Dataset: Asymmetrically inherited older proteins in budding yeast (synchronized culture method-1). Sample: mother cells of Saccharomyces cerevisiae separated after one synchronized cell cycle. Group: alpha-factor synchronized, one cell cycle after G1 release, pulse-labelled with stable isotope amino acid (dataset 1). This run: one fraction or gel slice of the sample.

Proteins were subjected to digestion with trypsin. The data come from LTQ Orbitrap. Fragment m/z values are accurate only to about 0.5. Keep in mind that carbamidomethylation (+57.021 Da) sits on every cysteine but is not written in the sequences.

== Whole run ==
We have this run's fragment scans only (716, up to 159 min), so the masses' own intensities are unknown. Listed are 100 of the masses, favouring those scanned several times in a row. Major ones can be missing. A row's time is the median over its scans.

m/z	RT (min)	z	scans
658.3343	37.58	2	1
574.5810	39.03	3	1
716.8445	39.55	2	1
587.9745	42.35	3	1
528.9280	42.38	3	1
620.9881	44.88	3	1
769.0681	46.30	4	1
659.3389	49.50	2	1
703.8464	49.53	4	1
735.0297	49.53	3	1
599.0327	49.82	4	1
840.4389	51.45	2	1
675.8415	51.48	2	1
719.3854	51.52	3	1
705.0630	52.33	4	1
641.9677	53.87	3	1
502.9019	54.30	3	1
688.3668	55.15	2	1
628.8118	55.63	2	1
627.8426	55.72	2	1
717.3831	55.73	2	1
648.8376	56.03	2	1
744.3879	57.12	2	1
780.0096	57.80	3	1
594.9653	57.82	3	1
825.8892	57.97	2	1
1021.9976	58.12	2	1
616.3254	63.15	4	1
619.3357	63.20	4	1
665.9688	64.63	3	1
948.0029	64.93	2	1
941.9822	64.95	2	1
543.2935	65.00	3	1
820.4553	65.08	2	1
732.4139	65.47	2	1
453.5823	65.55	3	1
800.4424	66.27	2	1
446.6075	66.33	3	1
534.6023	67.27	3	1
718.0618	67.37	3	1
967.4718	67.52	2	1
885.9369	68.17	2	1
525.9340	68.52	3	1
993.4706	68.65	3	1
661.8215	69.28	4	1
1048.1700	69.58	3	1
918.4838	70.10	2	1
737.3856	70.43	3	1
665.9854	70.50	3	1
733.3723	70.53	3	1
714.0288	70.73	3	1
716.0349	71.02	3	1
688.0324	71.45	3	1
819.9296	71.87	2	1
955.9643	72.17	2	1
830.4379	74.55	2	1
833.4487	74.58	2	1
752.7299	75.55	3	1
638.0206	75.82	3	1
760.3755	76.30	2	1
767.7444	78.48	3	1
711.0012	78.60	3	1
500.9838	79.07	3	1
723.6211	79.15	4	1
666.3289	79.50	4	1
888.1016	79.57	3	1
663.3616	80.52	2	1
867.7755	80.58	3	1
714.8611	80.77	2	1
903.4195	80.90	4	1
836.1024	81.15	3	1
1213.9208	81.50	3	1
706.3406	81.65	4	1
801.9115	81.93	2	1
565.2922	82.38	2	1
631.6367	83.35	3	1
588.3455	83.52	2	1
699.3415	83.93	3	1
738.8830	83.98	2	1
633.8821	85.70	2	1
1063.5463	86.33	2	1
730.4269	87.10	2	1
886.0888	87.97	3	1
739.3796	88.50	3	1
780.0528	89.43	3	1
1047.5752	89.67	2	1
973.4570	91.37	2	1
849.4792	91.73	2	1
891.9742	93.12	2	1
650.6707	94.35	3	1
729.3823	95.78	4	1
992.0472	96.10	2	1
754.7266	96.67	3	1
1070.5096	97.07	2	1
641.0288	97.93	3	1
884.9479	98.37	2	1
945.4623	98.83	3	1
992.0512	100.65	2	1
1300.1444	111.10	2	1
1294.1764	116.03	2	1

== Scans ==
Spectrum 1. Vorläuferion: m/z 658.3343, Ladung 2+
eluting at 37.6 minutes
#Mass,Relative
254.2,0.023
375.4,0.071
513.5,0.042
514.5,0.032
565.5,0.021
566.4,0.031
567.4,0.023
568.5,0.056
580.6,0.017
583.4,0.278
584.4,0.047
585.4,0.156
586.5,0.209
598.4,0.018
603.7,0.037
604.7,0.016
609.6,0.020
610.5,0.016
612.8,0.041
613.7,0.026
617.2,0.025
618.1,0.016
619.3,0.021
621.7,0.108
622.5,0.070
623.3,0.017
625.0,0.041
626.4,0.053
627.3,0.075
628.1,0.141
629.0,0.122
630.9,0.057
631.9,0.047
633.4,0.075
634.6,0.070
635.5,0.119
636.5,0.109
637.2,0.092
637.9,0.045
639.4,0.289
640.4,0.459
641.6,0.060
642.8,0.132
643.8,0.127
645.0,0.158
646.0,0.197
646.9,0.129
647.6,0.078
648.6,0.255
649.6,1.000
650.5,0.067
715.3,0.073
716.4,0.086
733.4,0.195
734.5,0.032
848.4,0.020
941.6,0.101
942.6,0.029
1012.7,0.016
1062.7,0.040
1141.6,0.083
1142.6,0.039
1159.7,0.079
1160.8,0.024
Candidate sequences:
#1 RPTLDQTEAER, 99%
Source protein: E3 ubiquitin-protein ligase RSP5 (RSP5, P39940)
Fragment assignments:
- 254.2: b(2)
- 375.4: y(3)
- 565.5: b(5)-H2O
- 566.4: b(5)-NH3
- 583.4: b(5)
- 584.4: b(5) iso1
- 649.6: prec-H2O^2
- 715.3: y(6)-H2O
- 716.4: y(6)-NH3
- 733.4: y(6)
- 734.5: y(6) iso1
- 848.4: y(7)
- 941.6: b(8)
- 942.6: b(8) iso1
- 1012.7: b(9)
- 1062.7: y(9)
- 1141.6: b(10)
- 1159.7: y(10)
- 1160.8: y(10) iso1

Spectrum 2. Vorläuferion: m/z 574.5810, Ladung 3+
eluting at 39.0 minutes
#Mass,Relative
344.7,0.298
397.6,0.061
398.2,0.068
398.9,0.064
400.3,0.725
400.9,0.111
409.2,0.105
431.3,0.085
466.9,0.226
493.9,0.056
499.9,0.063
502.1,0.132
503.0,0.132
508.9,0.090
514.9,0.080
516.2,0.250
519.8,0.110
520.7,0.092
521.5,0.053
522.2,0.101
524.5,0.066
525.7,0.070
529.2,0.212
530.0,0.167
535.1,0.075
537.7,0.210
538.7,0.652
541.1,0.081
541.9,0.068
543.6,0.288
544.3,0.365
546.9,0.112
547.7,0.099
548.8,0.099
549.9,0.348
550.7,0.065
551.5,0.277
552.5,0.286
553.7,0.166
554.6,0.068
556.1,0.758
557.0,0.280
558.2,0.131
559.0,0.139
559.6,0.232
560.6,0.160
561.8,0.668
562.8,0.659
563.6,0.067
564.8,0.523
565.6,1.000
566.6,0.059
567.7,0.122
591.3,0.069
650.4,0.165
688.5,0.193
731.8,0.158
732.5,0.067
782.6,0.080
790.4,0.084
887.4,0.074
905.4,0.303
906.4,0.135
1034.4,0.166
Candidate sequences:
#1 TGTYHDDDEPCHLR[Label:13C(6)], 99%
Source protein: Probable electron transfer flavoprotein-ubiquinone oxidoreductase, mitochondrial (CIR2, Q08822)
Fragment assignments:
- 431.3: y(3)
- 466.9: y(7)^2
- 508.9: b(9)-H2O^2 or b(13)-H2O^3
- 522.2: y(12)^3
- 524.5: y(8)^2
- 591.3: y(4)
- 650.4: y(10)^2
- 688.5: y(5)
- 731.8: y(11)^2
- 782.6: y(12)^2
- 790.4: b(7)
- 887.4: b(8)-H2O
- 905.4: b(8)
- 906.4: b(8) iso1
- 1034.4: b(9)

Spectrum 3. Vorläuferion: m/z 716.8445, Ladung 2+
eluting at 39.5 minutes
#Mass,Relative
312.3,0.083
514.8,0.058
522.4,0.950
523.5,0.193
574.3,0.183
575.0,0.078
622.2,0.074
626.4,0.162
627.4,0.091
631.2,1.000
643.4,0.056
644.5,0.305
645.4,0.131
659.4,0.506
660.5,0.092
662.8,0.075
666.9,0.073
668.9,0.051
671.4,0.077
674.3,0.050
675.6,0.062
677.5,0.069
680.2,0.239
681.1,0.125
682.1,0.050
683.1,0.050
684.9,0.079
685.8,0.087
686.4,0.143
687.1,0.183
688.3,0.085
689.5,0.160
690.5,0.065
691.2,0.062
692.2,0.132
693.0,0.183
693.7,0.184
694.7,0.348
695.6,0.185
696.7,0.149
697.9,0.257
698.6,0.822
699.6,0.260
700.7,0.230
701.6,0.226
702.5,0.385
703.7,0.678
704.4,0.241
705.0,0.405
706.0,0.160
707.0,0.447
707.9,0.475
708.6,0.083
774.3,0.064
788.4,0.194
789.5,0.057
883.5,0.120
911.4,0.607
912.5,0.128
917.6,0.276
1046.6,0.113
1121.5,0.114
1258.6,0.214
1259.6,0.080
Candidate sequences:
#1 GDITEEEHPIHR, 99%
Source protein: Pumilio homology domain family member 6 (PUF6, Q04373)
Fragment assignments:
- 312.3: y(2)
- 514.8: y(8)-H2O^2
- 522.4: y(4)
- 523.5: y(4) iso1
- 574.3: y(9)^2
- 631.2: y(10)^2
- 659.4: y(5)
- 660.5: y(5) iso1
- 707.9: prec-H2O^2
- 774.3: b(7)
- 788.4: y(6)
- 789.5: y(6) iso1
- 911.4: b(8)
- 912.5: b(8) iso1
- 917.6: y(7)
- 1046.6: y(8)
- 1121.5: b(10)
- 1258.6: b(11)
- 1259.6: b(11) iso1

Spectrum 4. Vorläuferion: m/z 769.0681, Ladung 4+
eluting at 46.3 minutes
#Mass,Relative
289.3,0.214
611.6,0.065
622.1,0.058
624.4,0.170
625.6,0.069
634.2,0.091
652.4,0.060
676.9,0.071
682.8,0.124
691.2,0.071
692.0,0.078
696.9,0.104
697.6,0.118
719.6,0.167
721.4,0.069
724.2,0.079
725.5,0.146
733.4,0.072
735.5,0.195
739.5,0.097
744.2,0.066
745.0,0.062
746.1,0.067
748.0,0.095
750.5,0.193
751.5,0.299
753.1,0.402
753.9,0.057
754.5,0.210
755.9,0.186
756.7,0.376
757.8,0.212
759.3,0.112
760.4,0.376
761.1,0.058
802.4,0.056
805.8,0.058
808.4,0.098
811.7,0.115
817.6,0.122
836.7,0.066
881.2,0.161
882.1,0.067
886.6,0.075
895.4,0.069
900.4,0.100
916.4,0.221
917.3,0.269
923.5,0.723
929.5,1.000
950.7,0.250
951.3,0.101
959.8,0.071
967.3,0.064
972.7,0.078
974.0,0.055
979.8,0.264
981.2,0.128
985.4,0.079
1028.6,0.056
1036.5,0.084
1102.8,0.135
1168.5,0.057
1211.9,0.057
Candidate sequences:
#1 HSGNQQSMDQEASDHHQQQEFGYDNR, 99%
Source protein: Nuclear fusion protein BIK1 (BIK1, P11709)
Fragment assignments:
- 289.3: y(2)
- 624.4: y(5)
- 625.6: y(5) iso1
- 634.2: b(6)-H2O or b(17)-H2O^3
- 652.4: b(6)
- 682.8: b(18)^3
- 721.4: b(7)-H2O
- 725.5: b(19)^3
- 735.5: y(18)^3
- 739.5: b(7)
- 808.4: y(20)^3
- 881.2: y(14)^2
- 895.4: b(16)^2
- 900.4: y(7)
- 916.4: y(15)^2
- 929.5: b(24)^3
- 950.7: y(24)^3 or b(17)-H2O^2
- 979.8: y(25)^3
- 981.2: y(16)^2
- 985.4: b(9)
- 1028.6: y(8)
- 1102.8: y(18)^2

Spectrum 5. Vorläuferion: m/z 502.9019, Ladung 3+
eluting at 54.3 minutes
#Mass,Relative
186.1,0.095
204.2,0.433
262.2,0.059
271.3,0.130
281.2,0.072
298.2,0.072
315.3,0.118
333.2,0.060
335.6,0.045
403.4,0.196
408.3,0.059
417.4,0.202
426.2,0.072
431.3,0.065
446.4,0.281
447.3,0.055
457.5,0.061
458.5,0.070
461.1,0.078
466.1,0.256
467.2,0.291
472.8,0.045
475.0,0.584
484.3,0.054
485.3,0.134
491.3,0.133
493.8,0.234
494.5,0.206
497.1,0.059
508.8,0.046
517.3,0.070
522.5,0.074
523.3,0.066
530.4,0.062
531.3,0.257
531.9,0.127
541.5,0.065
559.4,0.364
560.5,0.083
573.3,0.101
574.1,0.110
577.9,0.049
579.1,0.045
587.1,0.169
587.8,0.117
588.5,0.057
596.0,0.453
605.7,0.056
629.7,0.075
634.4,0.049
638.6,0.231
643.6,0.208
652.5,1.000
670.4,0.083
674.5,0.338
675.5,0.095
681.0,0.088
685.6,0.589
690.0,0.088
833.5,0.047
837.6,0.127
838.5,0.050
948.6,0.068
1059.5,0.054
Candidate sequences:
#1 HCKDEYDILEGK, 99%
Source protein: Cu(2+) suppressing and bleomycin sensitive protein 1 (CUB1, Q08977)
Fragment assignments:
- 186.1: y(2)-H2O
- 204.2: y(2)
- 271.3: b(4)^2
- 298.2: b(2)
- 315.3: y(3)-H2O
- 333.2: y(3)
- 417.4: b(6)^2
- 426.2: b(3)
- 446.4: y(4)
- 447.3: y(4) iso1
- 475.0: b(7)^2
- 531.3: b(8)^2
- 559.4: y(5)
- 560.5: y(5) iso1
- 643.6: b(10)-H2O^2
- 652.5: b(10)^2
- 670.4: b(5)
- 674.5: y(6)
- 675.5: y(6) iso1
- 681.0: b(11)^2
- 685.6: y(11)^2
- 833.5: b(6)
- 837.6: y(7)
- 838.5: y(7) iso1

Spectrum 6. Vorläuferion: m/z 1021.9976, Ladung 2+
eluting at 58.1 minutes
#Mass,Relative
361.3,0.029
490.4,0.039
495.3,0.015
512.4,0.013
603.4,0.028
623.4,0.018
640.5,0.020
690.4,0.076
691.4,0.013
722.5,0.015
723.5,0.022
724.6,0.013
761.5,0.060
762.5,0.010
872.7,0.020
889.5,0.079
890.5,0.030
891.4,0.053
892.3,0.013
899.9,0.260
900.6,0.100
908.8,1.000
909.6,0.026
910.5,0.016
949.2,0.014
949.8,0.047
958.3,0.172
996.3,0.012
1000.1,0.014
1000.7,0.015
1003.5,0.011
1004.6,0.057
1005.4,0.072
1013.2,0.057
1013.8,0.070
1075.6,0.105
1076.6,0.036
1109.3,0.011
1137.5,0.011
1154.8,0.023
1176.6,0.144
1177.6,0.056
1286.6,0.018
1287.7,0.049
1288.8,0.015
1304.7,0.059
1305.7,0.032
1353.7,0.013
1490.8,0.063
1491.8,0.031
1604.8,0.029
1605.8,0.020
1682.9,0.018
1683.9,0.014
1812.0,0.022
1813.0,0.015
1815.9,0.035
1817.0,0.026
Candidate sequences:
#1 KVPNNWQTGEQASLEEGR, 99%
Source protein: Protein EMP47 (EMP47, P43555)
Fragment assignments:
- 361.3: y(3)
- 490.4: y(4)
- 603.4: y(5)
- 690.4: y(6)
- 691.4: y(6) iso1
- 722.5: b(6)-NH3
- 761.5: y(7)
- 762.5: y(7) iso1
- 889.5: y(8)
- 890.5: y(8) iso1
- 908.8: y(16)^2
- 958.3: y(17)^2
- 1013.2: prec-H2O^2
- 1075.6: y(10)
- 1076.6: y(10) iso1
- 1154.8: b(10)
- 1176.6: y(11)
- 1177.6: y(11) iso1
- 1287.7: y(12)-NH3
- 1288.8: y(12)-NH3 iso1
- 1304.7: y(12)
- 1305.7: y(12) iso1
- 1490.8: y(13)
- 1491.8: y(13) iso1
- 1604.8: y(14)
- 1605.8: y(14) iso1
- 1682.9: b(15)
- 1683.9: b(15) iso1
- 1812.0: b(16)
- 1813.0: b(16) iso1
- 1815.9: y(16)
- 1817.0: y(16) iso1

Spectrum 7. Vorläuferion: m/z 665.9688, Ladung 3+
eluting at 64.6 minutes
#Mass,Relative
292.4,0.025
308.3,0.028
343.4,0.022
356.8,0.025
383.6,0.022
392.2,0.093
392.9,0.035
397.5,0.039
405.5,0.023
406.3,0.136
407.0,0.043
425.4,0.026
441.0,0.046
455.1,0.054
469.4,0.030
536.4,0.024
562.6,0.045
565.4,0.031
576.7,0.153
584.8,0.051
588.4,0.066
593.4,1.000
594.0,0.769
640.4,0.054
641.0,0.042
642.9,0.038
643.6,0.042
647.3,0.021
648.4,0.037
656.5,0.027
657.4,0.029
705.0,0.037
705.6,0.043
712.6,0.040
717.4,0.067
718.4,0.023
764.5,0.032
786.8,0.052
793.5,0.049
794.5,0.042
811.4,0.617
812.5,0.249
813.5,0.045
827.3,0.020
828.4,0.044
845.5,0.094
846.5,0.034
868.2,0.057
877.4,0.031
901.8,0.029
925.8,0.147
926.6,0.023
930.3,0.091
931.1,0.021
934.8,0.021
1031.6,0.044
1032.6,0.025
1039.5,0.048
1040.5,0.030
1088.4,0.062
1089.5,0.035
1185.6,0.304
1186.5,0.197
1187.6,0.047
Candidate sequences:
#1 HGMKEEVPGWQEYYDK, 99%
Source protein: Elongation factor 2 (EFT1, P32324)
Fragment assignments:
- 406.3: b(7)^2
- 425.4: y(3)
- 576.7: b(10)^2
- 588.4: y(4)
- 593.4: y(9)^2
- 640.4: b(11)^2
- 642.9: y(10)^2
- 705.0: b(12)^2
- 717.4: y(5)
- 718.4: y(5) iso1
- 793.5: b(7)-H2O
- 811.4: b(7)
- 812.5: b(7) iso1
- 828.4: y(6)-NH3
- 845.5: y(6)
- 846.5: y(6) iso1
- 925.8: b(15)^2
- 930.3: y(15)^2
- 1031.6: y(7)
- 1032.6: y(7) iso1
- 1185.6: y(9)
- 1186.5: y(9) iso1

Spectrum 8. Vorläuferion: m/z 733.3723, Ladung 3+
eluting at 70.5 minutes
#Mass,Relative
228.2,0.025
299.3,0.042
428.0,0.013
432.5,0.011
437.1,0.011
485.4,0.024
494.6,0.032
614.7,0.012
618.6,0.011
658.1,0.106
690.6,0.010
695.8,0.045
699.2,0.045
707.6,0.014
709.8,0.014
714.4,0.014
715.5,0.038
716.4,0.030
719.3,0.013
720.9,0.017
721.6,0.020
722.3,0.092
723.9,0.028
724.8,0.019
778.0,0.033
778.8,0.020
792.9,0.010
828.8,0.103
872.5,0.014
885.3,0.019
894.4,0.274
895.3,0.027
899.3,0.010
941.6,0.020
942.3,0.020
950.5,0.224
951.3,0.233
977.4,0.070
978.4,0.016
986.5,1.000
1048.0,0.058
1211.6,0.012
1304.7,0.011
Candidate sequences:
#1 NLALMTHITTDDEEEPIKK, 99%
Source protein: DNA-directed RNA polymerase III subunit RPC2 (RET1, P22276)
Fragment assignments:
- 228.2: b(2)
- 299.3: b(3)
- 485.4: y(4)
- 494.6: y(8)^2
- 658.1: y(17)^3
- 695.8: y(18)^3
- 778.0: y(13)^2
- 828.8: y(14)^2
- 894.4: y(15)^2 or b(8)
- 950.5: y(16)^2
- 986.5: y(17)^2
- 1304.7: y(11)

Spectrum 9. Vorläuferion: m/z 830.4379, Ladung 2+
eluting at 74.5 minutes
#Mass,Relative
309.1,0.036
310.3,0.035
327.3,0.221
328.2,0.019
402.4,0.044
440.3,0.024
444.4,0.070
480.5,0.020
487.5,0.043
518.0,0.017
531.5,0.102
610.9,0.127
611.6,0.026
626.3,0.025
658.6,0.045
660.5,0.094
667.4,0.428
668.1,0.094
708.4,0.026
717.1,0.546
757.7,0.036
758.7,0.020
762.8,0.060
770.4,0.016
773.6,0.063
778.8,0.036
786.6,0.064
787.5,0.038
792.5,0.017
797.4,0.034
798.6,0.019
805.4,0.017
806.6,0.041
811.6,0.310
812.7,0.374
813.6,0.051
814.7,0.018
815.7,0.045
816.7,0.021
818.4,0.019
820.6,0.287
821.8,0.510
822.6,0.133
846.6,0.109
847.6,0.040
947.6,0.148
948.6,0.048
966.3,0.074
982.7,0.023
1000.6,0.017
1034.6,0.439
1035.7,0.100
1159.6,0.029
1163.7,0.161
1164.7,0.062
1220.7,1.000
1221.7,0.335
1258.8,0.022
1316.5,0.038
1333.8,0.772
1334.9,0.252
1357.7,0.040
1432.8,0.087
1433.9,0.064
Candidate sequences:
#1 NLVIGESTWEEVKR, 99%
Source protein: Phosphatidylglycerol phospholipase C (PGC1, Q08959)
Fragment assignments:
- 327.3: b(3)
- 402.4: y(3)
- 440.3: b(4)
- 531.5: y(4)
- 610.9: y(10)^2
- 660.5: y(5)
- 667.4: y(11)^2
- 717.1: y(12)^2
- 773.6: y(13)^2
- 786.6: a(8)
- 797.4: b(8)-NH3
- 798.6: b(8)-NH3 iso1
- 821.8: prec-H2O^2
- 846.6: y(6)
- 847.6: y(6) iso1
- 947.6: y(7)
- 948.6: y(7) iso1
- 982.7: b(9)-H2O
- 1000.6: b(9)
- 1034.6: y(8)
- 1035.7: y(8) iso1
- 1163.7: y(9)
- 1164.7: y(9) iso1
- 1220.7: y(10)
- 1221.7: y(10) iso1
- 1258.8: b(11)
- 1333.8: y(11)
- 1334.9: y(11) iso1
- 1357.7: b(12)
- 1432.8: y(12)
- 1433.9: y(12) iso1

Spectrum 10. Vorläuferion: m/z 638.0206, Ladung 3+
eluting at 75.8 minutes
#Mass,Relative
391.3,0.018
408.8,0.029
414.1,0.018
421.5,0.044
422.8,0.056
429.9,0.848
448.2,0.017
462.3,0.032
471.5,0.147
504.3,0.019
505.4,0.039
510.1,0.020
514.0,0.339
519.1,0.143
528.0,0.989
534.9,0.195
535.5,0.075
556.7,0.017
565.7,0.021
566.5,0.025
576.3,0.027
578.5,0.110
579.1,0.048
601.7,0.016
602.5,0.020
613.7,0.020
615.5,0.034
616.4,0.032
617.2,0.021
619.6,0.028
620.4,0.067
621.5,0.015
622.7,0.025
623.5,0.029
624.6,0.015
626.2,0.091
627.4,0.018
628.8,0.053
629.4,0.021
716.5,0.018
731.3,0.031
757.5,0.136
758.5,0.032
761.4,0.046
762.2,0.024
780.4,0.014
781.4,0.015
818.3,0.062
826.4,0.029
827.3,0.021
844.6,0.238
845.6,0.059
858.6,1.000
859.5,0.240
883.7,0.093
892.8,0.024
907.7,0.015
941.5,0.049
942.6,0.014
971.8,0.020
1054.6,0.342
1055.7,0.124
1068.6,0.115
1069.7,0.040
Candidate sequences:
#1 KKEEEISPIPQELLMK, 99%
Source protein: DNA replication licensing factor MCM2 (MCM2, P29469)
Fragment assignments:
- 422.8: b(7)^2
- 429.9: y(7)^2
- 471.5: b(8)^2
- 519.1: b(9)-H2O^2
- 528.0: b(9)^2
- 534.9: y(9)^2
- 576.3: b(10)^2
- 578.5: y(10)^2
- 757.5: b(6)
- 758.5: b(6) iso1
- 844.6: b(7)
- 845.6: b(7) iso1
- 858.6: y(7)
- 859.5: y(7) iso1
- 883.7: b(15)^2 or y(15)-H2O^2
- 941.5: b(8)
- 942.6: b(8) iso1
- 1054.6: b(9)
- 1055.7: b(9) iso1
- 1068.6: y(9)
- 1069.7: y(9) iso1

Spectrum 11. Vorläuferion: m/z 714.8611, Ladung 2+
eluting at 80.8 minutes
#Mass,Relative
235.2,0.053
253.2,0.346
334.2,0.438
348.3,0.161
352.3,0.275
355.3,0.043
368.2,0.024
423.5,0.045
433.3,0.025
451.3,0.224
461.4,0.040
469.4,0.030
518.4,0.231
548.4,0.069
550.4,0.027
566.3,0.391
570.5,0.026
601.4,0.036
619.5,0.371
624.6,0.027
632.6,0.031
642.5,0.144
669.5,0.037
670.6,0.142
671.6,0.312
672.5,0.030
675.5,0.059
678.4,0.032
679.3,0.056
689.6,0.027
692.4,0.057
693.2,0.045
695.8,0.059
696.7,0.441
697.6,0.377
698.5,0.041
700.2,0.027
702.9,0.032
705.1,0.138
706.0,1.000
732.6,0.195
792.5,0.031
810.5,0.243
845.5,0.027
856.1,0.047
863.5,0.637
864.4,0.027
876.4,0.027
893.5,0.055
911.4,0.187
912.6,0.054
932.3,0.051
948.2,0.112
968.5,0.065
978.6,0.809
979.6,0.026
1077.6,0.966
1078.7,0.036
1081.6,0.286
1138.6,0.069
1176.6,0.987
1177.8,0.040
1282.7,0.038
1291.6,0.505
Candidate sequences:
#1 HDVVDMITGIGGSK, 99%
Source protein: Glycine dehydrogenase (decarboxylating), mitochondrial (GCV2, P49095)
Fragment assignments:
- 235.2: b(2)-H2O
- 253.2: b(2)
- 334.2: b(3)-H2O
- 348.3: y(4)
- 352.3: b(3)
- 433.3: b(4)-H2O
- 451.3: b(4)
- 461.4: y(5)
- 518.4: y(6)
- 548.4: b(5)-H2O
- 566.3: b(5)
- 601.4: y(7)-H2O
- 619.5: y(7)
- 669.5: a(6)
- 679.3: b(6)-H2O
- 706.0: prec-H2O^2
- 732.6: y(8)
- 792.5: b(7)-H2O
- 810.5: b(7)
- 845.5: y(9)-H2O
- 863.5: y(9)
- 864.4: y(9) iso1
- 893.5: b(8)-H2O
- 911.4: b(8)
- 912.6: b(8) iso1
- 968.5: b(9)
- 978.6: y(10)
- 979.6: y(10) iso1
- 1077.6: y(11)
- 1078.7: y(11) iso1
- 1081.6: b(10)
- 1138.6: b(11)
- 1176.6: y(12)
- 1282.7: b(13)
- 1291.6: y(13)

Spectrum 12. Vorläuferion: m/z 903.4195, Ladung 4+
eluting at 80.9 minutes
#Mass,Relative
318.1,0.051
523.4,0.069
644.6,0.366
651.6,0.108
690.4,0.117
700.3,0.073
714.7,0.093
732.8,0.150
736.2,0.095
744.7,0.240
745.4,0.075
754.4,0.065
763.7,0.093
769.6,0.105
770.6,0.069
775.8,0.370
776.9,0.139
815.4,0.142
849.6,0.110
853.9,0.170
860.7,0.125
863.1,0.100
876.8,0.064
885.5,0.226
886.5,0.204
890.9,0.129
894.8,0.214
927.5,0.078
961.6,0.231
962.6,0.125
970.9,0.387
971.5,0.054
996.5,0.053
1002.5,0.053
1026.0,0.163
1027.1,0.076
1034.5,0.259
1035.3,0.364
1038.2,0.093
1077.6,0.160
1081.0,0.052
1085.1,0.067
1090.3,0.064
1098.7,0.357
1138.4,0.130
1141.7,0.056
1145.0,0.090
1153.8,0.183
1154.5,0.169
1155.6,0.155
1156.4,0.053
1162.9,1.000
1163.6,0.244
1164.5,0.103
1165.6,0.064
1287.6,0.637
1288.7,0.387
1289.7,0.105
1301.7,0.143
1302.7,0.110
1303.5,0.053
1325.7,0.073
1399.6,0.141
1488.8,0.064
Candidate sequences:
#1 SLGNHVMGMIEDDHSTSQQQQPLDFTSEHTLK, 90%
Source protein: Protein SLA2 (SLA2, P33338)
Fragment assignments:
- 644.6: y(11)^2
- 700.3: b(13)^2
- 732.8: b(20)^3
- 775.8: b(21)^3
- 815.4: y(7)
- 853.9: b(16)-H2O^2
- 863.1: b(16)^2
- 927.5: b(9)
- 961.6: b(18)-H2O^2
- 970.9: b(18)^2
- 1034.5: b(19)^2
- 1038.2: y(18)^2
- 1077.6: y(9)
- 1098.7: b(20)^2
- 1153.8: b(21)-H2O^2
- 1162.9: b(21)^2
- 1287.6: y(11)
- 1288.7: y(11) iso1
- 1399.6: b(13)

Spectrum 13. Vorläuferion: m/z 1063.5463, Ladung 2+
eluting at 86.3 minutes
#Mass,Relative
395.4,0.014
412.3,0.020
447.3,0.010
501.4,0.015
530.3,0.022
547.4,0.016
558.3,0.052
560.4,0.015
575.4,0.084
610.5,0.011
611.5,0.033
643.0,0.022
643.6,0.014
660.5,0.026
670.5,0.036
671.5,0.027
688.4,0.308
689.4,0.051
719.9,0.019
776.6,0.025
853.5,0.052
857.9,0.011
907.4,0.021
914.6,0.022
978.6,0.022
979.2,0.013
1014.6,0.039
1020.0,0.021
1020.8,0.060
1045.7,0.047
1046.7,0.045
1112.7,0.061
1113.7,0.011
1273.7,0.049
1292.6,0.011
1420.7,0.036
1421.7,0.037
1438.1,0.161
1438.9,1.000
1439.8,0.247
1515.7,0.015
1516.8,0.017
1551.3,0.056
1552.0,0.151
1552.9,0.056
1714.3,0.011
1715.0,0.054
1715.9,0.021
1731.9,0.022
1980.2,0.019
Candidate sequences:
#1 GIQIYIPTQCVNQSELEK[Label:13C(6)], 99%
Source protein: Hydroxymethylglutaryl-CoA synthase (ERG13, P54839)
Fragment assignments:
- 412.3: b(4)
- 558.3: b(5)-NH3
- 575.4: b(5)
- 611.5: y(5)
- 660.5: a(6)
- 670.5: b(6)-H2O
- 688.4: b(6)
- 689.4: b(6) iso1
- 776.6: y(13)^2
- 853.5: y(7)
- 914.6: y(15)^2
- 978.6: y(16)^2
- 1014.6: b(9)
- 1112.7: y(9)
- 1113.7: y(9) iso1
- 1273.7: b(11)
- 1420.7: y(12)-H2O
- 1421.7: y(12)-NH3
- 1438.9: y(12)
- 1439.8: y(12) iso1
- 1552.0: y(13)
- 1552.9: y(13) iso1
- 1731.9: b(15)

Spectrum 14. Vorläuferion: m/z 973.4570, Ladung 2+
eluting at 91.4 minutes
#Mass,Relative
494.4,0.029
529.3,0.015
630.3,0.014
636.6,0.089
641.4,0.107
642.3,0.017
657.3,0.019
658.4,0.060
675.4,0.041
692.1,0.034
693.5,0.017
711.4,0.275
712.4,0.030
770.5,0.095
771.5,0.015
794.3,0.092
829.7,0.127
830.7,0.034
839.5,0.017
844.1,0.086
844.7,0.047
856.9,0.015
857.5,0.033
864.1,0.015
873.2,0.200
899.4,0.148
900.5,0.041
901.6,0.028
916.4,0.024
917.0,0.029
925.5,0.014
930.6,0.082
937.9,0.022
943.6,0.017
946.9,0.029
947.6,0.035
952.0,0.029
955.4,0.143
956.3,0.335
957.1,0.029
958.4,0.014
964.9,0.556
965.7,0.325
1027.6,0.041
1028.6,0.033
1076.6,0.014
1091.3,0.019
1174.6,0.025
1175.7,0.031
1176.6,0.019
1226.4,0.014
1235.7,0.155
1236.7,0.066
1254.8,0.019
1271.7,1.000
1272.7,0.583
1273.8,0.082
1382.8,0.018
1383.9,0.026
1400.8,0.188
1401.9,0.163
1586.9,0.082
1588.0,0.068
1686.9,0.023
Candidate sequences:
#1 NSSAWEPFKEEFFTAR, 99%
Source protein: Mitochondrial inner membrane i-AAA protease supercomplex subunit MGR3 (MGR3, Q04472)
Fragment assignments:
- 494.4: y(4)
- 636.6: y(10)^2
- 641.4: y(5)
- 642.3: y(5) iso1
- 658.4: b(6)-NH3
- 675.4: b(6)
- 770.5: y(6)
- 771.5: y(6) iso1
- 794.3: y(12)^2
- 829.7: y(13)^2
- 873.2: y(14)^2
- 899.4: y(7)
- 900.5: y(7) iso1
- 964.9: prec-H2O^2
- 1027.6: y(8)
- 1028.6: y(8) iso1
- 1174.6: y(9)
- 1271.7: y(10)
- 1272.7: y(10) iso1
- 1400.8: y(11)
- 1401.9: y(11) iso1
- 1586.9: y(12)
- 1588.0: y(12) iso1

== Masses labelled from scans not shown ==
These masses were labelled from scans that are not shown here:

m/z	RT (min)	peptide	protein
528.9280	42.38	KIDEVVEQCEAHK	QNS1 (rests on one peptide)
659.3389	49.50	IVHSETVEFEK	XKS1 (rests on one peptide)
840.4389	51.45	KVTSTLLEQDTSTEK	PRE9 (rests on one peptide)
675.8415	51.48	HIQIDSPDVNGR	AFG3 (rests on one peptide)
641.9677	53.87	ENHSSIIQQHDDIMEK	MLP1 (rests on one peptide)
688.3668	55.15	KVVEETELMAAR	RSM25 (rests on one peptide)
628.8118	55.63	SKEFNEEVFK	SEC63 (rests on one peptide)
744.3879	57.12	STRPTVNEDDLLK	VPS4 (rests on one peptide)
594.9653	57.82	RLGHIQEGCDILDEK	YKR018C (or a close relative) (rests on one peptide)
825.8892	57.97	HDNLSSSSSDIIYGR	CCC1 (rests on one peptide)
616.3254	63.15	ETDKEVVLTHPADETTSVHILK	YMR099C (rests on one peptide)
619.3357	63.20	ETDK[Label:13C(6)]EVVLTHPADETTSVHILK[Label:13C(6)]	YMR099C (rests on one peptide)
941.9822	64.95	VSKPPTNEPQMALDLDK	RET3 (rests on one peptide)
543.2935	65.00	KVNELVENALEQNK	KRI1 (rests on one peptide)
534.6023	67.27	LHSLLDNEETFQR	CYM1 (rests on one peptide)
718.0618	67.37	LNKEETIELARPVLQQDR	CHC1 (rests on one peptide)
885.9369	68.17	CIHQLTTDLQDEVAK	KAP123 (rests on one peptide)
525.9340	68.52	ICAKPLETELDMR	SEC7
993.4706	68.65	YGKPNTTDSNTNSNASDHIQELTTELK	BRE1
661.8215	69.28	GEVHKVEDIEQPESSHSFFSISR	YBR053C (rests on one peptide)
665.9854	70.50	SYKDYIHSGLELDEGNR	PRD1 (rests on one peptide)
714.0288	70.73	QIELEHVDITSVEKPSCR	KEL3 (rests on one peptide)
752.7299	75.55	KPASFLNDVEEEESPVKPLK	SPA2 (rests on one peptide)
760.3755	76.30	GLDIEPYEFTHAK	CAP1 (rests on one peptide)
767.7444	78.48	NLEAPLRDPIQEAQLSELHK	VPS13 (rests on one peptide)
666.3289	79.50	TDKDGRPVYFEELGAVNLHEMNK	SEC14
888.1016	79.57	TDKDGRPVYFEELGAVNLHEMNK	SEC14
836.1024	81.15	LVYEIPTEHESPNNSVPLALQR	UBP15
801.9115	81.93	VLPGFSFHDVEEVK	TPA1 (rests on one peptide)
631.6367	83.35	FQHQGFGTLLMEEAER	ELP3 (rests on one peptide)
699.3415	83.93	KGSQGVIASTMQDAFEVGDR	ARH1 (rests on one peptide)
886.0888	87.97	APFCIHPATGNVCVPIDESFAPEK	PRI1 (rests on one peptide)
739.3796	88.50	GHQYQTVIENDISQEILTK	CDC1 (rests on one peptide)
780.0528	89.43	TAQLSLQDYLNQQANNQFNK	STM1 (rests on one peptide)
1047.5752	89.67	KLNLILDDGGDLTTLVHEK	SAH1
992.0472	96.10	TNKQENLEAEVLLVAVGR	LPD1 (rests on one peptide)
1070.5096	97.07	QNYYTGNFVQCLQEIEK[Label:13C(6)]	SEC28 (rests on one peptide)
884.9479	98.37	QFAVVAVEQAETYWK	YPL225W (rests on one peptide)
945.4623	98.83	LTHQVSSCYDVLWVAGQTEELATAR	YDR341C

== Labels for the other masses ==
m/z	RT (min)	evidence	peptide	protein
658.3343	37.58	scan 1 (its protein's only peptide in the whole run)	RPTLDQTEAER	RSP5 (rests on one peptide)
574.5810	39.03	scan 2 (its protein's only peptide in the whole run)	TGTYHDDDEPCHLR[Label:13C(6)]	CIR2 (rests on one peptide)
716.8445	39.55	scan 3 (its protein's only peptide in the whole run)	GDITEEEHPIHR	PUF6 (rests on one peptide)
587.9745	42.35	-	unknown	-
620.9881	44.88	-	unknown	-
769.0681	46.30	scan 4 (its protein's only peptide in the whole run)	HSGNQQSMDQEASDHHQQQEFGYDNR	BIK1 (rests on one peptide)
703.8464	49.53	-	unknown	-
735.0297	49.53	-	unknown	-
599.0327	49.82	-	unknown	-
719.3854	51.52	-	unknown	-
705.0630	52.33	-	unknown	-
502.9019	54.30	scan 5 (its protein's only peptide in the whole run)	HCKDEYDILEGK	CUB1 (rests on one peptide)
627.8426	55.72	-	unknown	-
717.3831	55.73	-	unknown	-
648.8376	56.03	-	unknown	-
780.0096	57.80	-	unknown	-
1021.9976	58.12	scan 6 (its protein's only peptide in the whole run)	KVPNNWQTGEQASLEEGR	EMP47 (rests on one peptide)
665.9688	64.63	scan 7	HGMKEEVPGWQEYYDK	EFT1
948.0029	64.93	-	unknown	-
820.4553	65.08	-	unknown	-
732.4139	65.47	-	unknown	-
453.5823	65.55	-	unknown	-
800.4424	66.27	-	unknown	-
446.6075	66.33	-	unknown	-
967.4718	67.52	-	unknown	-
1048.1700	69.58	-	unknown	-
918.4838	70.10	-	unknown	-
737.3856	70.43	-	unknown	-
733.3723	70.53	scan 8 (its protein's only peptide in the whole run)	NLALMTHITTDDEEEPIKK	RET1 (rests on one peptide)
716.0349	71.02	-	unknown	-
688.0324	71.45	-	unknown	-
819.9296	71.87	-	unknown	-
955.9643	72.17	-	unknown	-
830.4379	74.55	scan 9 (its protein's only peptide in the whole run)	NLVIGESTWEEVKR	PGC1 (rests on one peptide)
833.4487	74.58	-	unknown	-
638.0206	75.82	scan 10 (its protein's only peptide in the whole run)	KKEEEISPIPQELLMK	MCM2 (rests on one peptide)
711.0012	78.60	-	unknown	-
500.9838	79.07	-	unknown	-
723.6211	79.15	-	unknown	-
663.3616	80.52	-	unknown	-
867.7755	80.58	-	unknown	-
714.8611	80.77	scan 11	HDVVDMITGIGGSK	GCV2
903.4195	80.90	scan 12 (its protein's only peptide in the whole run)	SLGNHVMGMIEDDHSTSQQQQPLDFTSEHTLK	SLA2 (rests on one peptide)
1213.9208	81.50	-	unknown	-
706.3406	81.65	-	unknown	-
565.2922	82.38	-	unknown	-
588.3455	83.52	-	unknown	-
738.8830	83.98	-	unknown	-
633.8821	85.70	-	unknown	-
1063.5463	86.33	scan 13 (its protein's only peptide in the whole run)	GIQIYIPTQCVNQSELEK[Label:13C(6)]	ERG13 (rests on one peptide)
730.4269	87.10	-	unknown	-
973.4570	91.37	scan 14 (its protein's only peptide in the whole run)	NSSAWEPFKEEFFTAR	MGR3 (rests on one peptide)
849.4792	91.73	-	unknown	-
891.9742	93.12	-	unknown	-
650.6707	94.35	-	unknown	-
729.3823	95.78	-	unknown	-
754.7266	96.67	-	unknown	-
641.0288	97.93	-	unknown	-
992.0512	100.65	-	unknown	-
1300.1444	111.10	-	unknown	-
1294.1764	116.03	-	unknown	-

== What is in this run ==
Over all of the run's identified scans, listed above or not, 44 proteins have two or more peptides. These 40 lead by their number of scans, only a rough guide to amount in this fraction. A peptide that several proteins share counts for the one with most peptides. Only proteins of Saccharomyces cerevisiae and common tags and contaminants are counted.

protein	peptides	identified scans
Elongation factor 1-alpha (TEF1, P02994)	4	44
Glyceraldehyde-3-phosphate dehydrogenase 3 (TDH3, P00359)	4	31
Elongation factor 2 (EFT1, P32324)	8	12
Fatty acid synthase subunit alpha (FAS2, P19097)	4	9
Adenosylhomocysteinase (SAH1, P39954)	4	9
Phosphoglycerate kinase (PGK1, P00560)	2	9
Keratin, type I cytoskeletal 9 (KRT9, P35527, Homo sapiens), a common contaminant	4	7
Alcohol dehydrogenase 1 (ADH1, P00330)	3	6
Elongation factor 3A (YEF3, P16521)	2	6
Small ribosomal subunit protein uS8A (RPS22A, P0C0W1) (or a close relative)	3	5
Pyruvate decarboxylase isozyme 1 (PDC1, P06169)	3	5
Nuclear migration protein NUM1 (NUM1, Q00402)	4	4
Heat shock protein homolog SSE1 (SSE1, P32589)	3	4
Hexokinase-1 (HXK1, P04806)	2	4
SEC14 cytosolic factor (SEC14, P24280)	2	4
Fimbrin (SAC6, P32599)	3	3
Small ribosomal subunit protein eS12 (RPS12, P48589)	2	3
Isocitrate dehydrogenase [NADP], mitochondrial (IDP1, P21954)	2	3
RNA polymerase II degradation factor 1 (DEF1, P35732)	2	3
Inositol-3-phosphate synthase (INO1, P11986)	2	3
rRNA 2'-O-methyltransferase fibrillarin (NOP1, P15646)	2	3
Eukaryotic initiation factor 4F subunit p130 (TIF4632, P39936)	2	3
Magnesium-activated aldehyde dehydrogenase, cytosolic (ALD6, P54115)	2	3
E3 ubiquitin-protein ligase BRE1 (BRE1, Q07457)	2	3
Cystathionine gamma-lyase (CYS3, P31373)	2	3
Large ribosomal subunit protein uL10 (RPP0, P05317)	2	3
Trypsin (P00761, Sus scrofa), a common contaminant	2	3
N-terminal acetyltransferase A complex subunit NAT1 (NAT1, P12945)	2	2
Plasma membrane ATPase 1 (PMA1, P05030)	2	2
Arginine--tRNA ligase, cytoplasmic (YDR341C, Q05506)	2	2
Glycine dehydrogenase (decarboxylating), mitochondrial (GCV2, P49095)	2	2
5'-3' exoribonuclease 1 (XRN1, P22147)	2	2
Small ribosomal subunit protein eS1B (RPS1B, P23248)	2	2
C-1-tetrahydrofolate synthase, cytoplasmic (ADE3, P07245)	2	2
Dihydroxyacetone kinase 1 (DAK1, P54838)	2	2
Enolase 2 (ENO2, P00925)	2	2
Dihydroxy-acid dehydratase, mitochondrial (ILV3, P39522)	2	2
Large ribosomal subunit protein uL3 (RPL3, P14126)	2	2
Nuclear protein STH1/NPS1 (STH1, P32597)	2	2
Alanine--tRNA ligase, mitochondrial (ALA1, P40825)	2	2